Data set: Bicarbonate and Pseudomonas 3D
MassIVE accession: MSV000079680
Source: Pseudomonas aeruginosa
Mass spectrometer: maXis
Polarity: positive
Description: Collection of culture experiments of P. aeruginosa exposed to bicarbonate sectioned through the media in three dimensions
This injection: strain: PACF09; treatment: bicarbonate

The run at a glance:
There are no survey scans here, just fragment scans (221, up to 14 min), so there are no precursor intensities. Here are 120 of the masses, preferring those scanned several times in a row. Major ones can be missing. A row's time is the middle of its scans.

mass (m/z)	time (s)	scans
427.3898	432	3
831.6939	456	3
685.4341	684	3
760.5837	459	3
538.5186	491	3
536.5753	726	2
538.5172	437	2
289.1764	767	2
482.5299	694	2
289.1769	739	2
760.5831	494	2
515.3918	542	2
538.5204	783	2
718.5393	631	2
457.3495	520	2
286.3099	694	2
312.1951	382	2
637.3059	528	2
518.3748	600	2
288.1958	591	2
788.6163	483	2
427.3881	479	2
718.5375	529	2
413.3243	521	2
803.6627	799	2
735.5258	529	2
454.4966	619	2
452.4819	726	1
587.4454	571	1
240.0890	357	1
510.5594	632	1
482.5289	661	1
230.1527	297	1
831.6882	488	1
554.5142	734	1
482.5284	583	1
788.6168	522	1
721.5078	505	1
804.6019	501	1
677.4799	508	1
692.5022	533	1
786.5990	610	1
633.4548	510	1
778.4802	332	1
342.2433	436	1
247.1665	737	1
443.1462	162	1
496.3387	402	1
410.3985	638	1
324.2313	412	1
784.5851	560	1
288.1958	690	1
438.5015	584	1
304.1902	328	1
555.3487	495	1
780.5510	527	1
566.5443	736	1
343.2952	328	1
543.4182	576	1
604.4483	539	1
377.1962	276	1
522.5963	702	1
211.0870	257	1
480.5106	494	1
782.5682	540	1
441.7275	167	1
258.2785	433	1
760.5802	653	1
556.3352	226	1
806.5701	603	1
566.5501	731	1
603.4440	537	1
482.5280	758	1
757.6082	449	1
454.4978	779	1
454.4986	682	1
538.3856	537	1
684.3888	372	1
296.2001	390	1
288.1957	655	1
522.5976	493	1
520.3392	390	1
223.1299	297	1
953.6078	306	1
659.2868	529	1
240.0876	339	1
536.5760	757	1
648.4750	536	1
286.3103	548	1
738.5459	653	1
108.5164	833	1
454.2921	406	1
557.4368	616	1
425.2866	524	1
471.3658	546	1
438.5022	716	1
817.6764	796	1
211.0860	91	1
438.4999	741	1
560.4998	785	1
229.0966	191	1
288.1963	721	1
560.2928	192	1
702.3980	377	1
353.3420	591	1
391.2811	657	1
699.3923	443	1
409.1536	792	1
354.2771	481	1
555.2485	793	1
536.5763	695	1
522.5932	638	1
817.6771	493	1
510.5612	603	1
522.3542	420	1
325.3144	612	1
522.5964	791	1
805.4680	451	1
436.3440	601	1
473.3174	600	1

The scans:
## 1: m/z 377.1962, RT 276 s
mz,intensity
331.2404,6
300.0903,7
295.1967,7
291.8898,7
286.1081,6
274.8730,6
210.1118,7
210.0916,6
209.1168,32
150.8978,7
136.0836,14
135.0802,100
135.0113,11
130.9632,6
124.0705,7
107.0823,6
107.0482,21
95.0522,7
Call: Likely Bisphenol A bis(2,3-dihydroxypropyl) ether, CC(C)(c1ccc(OCC(O)CO)cc1)c1ccc(OCC(O)CO)cc1 (C21H28O6, [M+H]+). (p = 0.84). Likely class: Benzene and substituted derivatives.
Peaks: 107.0482 C7H7O+; 135.0802 C9H11O+; 209.1168 C12H17O3+ (piece *C(C)(C)c1ccc(OCC(O)CO)cc1)
Ranked candidates for C21H28O6 [M+H]+: Bisphenol A bis(2,3-dihydroxypropyl) ether, CC(C)(c1ccc(OCC(O)CO)cc1)c1ccc(OCC(O)CO)cc1, p=0.84; something else, p=0.16

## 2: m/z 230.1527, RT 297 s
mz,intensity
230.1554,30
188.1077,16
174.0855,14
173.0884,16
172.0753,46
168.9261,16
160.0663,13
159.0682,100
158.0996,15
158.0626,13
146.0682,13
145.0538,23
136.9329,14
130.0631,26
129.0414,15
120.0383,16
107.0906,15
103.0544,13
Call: Ion C15H20NO+, likely [M+H]+ of C15H19NO; structure open. Some main peaks are unassigned, so the spectrum may be mixed.

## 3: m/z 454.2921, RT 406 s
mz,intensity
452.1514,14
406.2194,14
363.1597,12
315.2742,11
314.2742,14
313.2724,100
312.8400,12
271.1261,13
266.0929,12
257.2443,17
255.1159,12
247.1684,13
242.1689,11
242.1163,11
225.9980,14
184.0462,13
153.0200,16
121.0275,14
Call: Fragments are those of a lysophosphatidylethanolamine. Mass fits LPE 16:0, C21H44NO7P, as [M+H]+. The spectrum gives chain length, not branching or attachment site.
Peaks: 121.0275 C7H5O2+; 247.1684 C16H23O2+; 313.2724 C19H37O3+

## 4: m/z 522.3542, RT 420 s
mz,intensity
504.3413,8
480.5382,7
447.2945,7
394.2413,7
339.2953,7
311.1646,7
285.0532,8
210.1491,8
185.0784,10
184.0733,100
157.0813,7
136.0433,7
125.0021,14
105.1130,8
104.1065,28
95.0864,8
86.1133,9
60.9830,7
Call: Fragments are those of a lysophosphatidylcholine. Mass fits LPC 18:1, C26H52NO7P, as [M+H]+. Double-bond position and branching are not determined.
Peaks: 95.0864 C7H11+; 104.1065 C5H14NO+; 184.0733 C5H15NO4P+; 210.1491 C12H20NO2+; 504.3413 C26H51NO6P+ loss of H2O

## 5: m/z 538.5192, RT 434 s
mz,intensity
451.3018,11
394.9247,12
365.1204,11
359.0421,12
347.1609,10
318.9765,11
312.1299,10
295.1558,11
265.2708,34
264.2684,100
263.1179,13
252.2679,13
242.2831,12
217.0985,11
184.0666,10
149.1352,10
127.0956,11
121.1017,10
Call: ceramide; Cer 18:1;O2/16:0; C34H67NO3; [M+H]+. Double-bond positions are not determined.
Peaks: 121.1017 C9H13+; 242.2831 C16H36N+; 252.2679 C17H34N+; 264.2684 C18H34N+

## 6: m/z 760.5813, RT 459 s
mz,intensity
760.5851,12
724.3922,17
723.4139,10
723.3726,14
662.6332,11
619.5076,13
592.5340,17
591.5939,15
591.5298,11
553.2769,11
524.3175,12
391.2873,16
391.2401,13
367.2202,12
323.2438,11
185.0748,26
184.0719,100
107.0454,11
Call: Level 3: PC 34:1 | C42H82NO8P | [M+H]+. Sum composition; the individual chains are not resolved.
Peaks: 184.0719 C5H15NO4P+; 391.2873 C27H37NO+•; 619.5076 C35H72O6P+; 760.5851 C42H83NO8P+ (precursor)

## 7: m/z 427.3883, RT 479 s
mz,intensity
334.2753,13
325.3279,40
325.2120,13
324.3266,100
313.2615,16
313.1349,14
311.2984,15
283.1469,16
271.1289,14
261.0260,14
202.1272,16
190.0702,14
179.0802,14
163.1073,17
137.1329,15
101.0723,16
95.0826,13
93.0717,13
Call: Ion C25H51N2O3+, likely [M+H]+ of C25H50N2O3; structure open. Some main peaks are unassigned, so the spectrum may be mixed.

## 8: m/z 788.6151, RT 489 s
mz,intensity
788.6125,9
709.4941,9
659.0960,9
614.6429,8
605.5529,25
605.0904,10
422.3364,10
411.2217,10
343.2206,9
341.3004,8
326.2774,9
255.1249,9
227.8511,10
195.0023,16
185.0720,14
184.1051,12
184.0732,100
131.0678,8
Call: Level 3: PC 36:1 | C44H86NO8P | [M+H]+.
Peaks: 184.0732 C5H15NO4P+; 422.3364 C22H49NO4P+; 788.6125 C44H87NO8P+ (precursor)

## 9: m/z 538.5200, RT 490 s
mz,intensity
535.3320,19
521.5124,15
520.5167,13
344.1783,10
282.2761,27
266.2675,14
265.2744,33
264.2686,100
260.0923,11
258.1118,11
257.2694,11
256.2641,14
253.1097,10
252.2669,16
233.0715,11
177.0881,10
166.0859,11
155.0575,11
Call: Level 3: Cer 18:1;O2/16:0 | C34H67NO3 | [M+H]+.
Peaks: 252.2669 C17H34N+; 256.2641 C16H34NO+; 264.2686 C18H34N+

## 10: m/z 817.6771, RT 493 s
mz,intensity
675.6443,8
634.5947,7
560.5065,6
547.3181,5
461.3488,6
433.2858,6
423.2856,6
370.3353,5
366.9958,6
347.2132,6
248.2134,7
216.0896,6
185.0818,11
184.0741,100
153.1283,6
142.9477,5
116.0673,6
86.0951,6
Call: Likely the lipid PC O-38:2 (C46H90NO7P, [M+NH4]+). (p = 0.74).
Peaks: 86.0951 C5H12N+; 153.1283 C10H17O+; 185.0818 C9H13O4+; 634.5947 C44H76NO+; 675.6443 C41H88O4P+

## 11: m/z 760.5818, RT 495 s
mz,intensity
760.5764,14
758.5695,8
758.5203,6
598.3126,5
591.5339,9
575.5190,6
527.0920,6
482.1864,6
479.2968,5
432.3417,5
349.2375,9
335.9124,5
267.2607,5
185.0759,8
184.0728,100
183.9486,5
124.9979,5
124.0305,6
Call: [M+H]+ of PC 34:1, C42H82NO8P (rule-based lipid annotation).
Peaks: 184.0728 C5H15NO4P+; 349.2375 C21H33O4+; 591.5339 C38H71O4+

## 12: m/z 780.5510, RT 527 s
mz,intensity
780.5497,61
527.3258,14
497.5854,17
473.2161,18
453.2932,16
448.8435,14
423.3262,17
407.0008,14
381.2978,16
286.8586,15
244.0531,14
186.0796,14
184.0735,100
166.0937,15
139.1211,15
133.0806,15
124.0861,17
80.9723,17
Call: Fragments are those of a phosphatidylcholine. Mass fits PC 36:5, C44H78NO8P, as [M+H]+.
Peaks: 80.9723 H2O3P+; 184.0735 C5H15NO4P+; 381.2978 C23H41O4+; 423.3262 C29H43O2+; 473.2161 C22H36NO8P+•; 780.5497 C44H79NO8P+ (precursor)

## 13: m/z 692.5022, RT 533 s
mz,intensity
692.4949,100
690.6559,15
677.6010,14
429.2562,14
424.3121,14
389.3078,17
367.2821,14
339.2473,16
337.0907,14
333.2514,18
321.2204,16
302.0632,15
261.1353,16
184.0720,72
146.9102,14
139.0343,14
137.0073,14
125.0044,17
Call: Tentatively the lipid LPC 32:5 (C40H72NO7P, [M+H-H2O]+).

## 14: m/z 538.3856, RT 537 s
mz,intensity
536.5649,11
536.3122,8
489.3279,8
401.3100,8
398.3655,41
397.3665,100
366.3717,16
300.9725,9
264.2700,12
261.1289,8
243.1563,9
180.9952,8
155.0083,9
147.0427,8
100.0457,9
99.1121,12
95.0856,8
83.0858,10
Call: lysophosphatidylethanolamine; LPE 22:0; C27H56NO7P; [M+H]+.
Peaks: 83.0858 C6H11+; 95.0856 C7H11+; 147.0427 C9H7O2+; 264.2700 C18H34N+; 366.3717 C24H48NO+; 397.3665 C25H49O3+

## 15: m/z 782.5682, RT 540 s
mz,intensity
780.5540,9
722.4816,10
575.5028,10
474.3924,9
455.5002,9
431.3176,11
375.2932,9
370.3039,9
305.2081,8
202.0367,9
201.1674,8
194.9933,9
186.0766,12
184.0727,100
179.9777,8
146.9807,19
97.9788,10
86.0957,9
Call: Likely the lipid PC 36:4 (C44H80NO8P, [M+H]+). (p = 0.74).
Peaks: 86.0957 C5H12N+; 184.0727 C5H15NO4P+; 431.3176 C27H43O4+; 474.3924 C30H52NO3+; 575.5028 C37H67O4+; 722.4816 C41H71O8P+•

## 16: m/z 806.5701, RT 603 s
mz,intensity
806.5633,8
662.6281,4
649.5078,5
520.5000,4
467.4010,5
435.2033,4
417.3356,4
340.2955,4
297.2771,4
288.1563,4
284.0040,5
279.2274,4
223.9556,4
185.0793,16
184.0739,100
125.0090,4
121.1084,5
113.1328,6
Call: Level 3: PC 38:6 | C46H80NO8P | [M+H]+. Only the total of carbons and double bonds is known.
Peaks: 113.1328 C8H17+; 288.1563 C10H27NO6P+; 297.2771 C19H37O2+; 417.3356 C27H45O3+; 806.5633 C46H81NO8P+ (precursor)

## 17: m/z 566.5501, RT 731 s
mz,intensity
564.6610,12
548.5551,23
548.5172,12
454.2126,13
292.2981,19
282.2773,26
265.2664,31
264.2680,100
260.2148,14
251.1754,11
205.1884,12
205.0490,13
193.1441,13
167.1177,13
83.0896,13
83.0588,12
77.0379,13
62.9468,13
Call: Lipid: Cer 18:1;O2/18:0 (C36H71NO3, [M+H]+).
Peaks: 77.0379 C6H5+; 260.2148 C18H28O+•; 264.2680 C18H34N+; 282.2773 C18H36NO+; 292.2981 C20H38N+

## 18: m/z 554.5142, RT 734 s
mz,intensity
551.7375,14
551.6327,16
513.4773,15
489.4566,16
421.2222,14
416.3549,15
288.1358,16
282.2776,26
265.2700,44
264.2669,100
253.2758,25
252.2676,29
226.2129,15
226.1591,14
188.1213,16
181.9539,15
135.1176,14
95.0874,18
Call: Likely the lipid Cer 34:1;O3 (C34H67NO4, [M+H]+). Some main peaks are unassigned, so the spectrum may be mixed.

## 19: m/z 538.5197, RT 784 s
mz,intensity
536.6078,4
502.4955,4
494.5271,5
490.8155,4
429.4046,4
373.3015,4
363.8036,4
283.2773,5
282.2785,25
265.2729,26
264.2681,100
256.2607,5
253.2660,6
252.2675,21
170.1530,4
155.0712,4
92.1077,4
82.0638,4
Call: Fragments are those of a ceramide. Mass fits Cer 18:1;O2/16:0, C34H67NO3, as [M+H]+.
Peaks: 82.0638 C5H8N+; 155.0712 C8H11O3+; 170.1530 C10H20NO+; 252.2675 C17H34N+; 264.2681 C18H34N+; 282.2785 C18H36NO+; 494.5271 C33H68NO+ loss of CO2; 502.4955 C34H64NO+ loss of 2 H2O

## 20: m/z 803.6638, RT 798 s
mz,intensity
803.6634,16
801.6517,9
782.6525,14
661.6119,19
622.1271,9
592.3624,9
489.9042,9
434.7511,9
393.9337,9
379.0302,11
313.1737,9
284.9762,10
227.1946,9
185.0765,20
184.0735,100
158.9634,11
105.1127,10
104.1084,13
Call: Tentatively the lipid SM 40:1;O3 (C45H91N2O7P, [M+H]+). (p = 0.67).
Peaks: 184.0735 C5H15NO4P+; 803.6634 C45H92N2O7P+ (precursor)

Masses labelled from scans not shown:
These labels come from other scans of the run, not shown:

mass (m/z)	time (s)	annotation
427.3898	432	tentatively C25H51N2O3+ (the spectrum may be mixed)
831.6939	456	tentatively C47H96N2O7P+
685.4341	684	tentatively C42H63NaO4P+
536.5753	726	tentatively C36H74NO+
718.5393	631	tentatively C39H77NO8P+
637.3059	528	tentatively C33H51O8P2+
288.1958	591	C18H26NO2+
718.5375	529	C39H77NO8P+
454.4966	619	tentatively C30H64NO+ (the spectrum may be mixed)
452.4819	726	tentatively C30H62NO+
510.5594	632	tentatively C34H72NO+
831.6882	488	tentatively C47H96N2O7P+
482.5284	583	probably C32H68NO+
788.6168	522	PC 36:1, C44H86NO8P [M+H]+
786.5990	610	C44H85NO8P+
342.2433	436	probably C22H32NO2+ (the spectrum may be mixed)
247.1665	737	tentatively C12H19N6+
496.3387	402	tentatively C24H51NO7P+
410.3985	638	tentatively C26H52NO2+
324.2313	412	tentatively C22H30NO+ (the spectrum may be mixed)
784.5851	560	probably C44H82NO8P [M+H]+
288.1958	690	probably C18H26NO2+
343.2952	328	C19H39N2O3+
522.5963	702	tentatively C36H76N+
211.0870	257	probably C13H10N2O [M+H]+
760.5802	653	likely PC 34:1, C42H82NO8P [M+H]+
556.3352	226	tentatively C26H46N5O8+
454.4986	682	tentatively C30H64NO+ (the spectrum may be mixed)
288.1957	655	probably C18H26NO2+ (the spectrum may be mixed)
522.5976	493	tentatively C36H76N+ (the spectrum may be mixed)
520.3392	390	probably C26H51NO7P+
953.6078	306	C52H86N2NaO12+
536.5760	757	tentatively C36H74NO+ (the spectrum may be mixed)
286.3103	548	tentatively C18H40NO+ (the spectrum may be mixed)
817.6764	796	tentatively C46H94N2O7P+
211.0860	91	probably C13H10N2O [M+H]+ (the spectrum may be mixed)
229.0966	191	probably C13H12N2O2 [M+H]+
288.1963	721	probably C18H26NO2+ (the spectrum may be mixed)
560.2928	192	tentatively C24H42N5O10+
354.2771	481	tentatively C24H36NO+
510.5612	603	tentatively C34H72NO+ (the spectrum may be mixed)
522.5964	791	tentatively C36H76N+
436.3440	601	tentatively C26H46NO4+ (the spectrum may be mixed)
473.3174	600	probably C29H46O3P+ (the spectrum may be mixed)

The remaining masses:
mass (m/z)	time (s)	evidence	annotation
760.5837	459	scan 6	PC 34:1, C42H82NO8P [M+H]+
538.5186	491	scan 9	Cer 18:1;O2/16:0, C34H67NO3 [M+H]+
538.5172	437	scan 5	Cer 18:1;O2/16:0, C34H67NO3 [M+H]+
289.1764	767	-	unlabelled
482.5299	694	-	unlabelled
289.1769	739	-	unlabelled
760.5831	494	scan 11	PC 34:1, C42H82NO8P [M+H]+
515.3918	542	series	probably an ethoxylated polymer, in a series 44.026 Da apart in neutral mass
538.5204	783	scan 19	Cer 18:1;O2/16:0, C34H67NO3 [M+H]+
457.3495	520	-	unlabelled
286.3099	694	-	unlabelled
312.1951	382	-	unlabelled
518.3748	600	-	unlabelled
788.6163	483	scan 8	PC 36:1, C44H86NO8P [M+H]+
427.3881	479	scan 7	probably C25H50N2O3 [M+H]+ (the spectrum may be mixed)
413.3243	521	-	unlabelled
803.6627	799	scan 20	tentatively SM 40:1;O3, C45H91N2O7P [M+H]+
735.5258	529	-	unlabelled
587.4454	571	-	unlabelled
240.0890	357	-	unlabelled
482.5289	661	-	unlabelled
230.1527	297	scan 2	probably C15H19NO [M+H]+ (the spectrum may be mixed)
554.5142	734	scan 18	likely Cer 34:1;O3, C34H67NO4 [M+H]+ (the spectrum may be mixed)
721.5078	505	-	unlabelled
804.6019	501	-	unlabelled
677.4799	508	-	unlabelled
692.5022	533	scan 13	tentatively LPC 32:5, C40H72NO7P [M+H-H2O]+
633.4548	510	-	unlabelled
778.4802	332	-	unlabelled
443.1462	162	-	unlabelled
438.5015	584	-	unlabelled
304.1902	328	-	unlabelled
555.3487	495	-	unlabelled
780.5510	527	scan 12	PC 36:5, C44H78NO8P [M+H]+
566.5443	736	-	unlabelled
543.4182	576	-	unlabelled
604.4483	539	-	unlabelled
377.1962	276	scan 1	likely Bisphenol A bis(2,3-dihydroxypropyl) ether, C21H28O6 [M+H]+, usually a lab contaminant
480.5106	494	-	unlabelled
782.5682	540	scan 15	likely PC 36:4, C44H80NO8P [M+H]+
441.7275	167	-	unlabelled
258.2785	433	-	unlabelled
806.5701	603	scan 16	PC 38:6, C46H80NO8P [M+H]+
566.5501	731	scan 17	Cer 18:1;O2/18:0, C36H71NO3 [M+H]+
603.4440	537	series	probably an ethoxylated polymer, in a series 44.026 Da apart in neutral mass
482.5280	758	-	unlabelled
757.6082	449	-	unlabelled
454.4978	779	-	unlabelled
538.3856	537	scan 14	LPE 22:0, C27H56NO7P [M+H]+
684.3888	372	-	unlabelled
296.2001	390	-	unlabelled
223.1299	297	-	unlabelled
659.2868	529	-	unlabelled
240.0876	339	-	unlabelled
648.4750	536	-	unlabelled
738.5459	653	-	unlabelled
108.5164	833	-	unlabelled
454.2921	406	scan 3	LPE 16:0, C21H44NO7P [M+H]+
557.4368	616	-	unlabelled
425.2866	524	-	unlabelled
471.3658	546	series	probably an ethoxylated polymer, in a series 44.026 Da apart in neutral mass
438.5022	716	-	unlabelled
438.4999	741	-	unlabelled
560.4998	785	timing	probably [M+Na]+ of the molecule that gives 538.5204 (Cer 18:1;O2/16:0)
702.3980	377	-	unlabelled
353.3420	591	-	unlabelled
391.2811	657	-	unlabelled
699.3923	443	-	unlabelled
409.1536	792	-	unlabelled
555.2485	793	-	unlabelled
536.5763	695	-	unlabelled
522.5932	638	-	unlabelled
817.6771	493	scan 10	likely PC O-38:2, C46H90NO7P [M+NH4]+
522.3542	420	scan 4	LPC 18:1, C26H52NO7P [M+H]+
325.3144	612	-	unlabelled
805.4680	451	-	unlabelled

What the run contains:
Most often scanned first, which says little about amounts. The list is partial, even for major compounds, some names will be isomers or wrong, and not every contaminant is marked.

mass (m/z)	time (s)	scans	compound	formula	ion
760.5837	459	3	PC 34:1	C42H82NO8P	[M+H]+
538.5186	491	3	Cer 18:1;O2/16:0	C34H67NO3	[M+H]+
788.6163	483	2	PC 36:1	C44H86NO8P	[M+H]+
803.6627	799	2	tentatively SM 40:1;O3	C45H91N2O7P	[M+H]+
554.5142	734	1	likely Cer 34:1;O3 (the spectrum may be mixed)	C34H67NO4	[M+H]+
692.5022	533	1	tentatively LPC 32:5	C40H72NO7P	[M+H-H2O]+
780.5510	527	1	PC 36:5	C44H78NO8P	[M+H]+
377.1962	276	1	likely Bisphenol A bis(2,3-dihydroxypropyl) ether, usually a lab contaminant	C21H28O6	[M+H]+
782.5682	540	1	likely PC 36:4	C44H80NO8P	[M+H]+
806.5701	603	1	PC 38:6	C46H80NO8P	[M+H]+
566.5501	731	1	Cer 18:1;O2/18:0	C36H71NO3	[M+H]+
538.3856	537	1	LPE 22:0	C27H56NO7P	[M+H]+
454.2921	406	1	LPE 16:0	C21H44NO7P	[M+H]+
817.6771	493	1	likely PC O-38:2	C46H90NO7P	[M+NH4]+
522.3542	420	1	LPC 18:1	C26H52NO7P	[M+H]+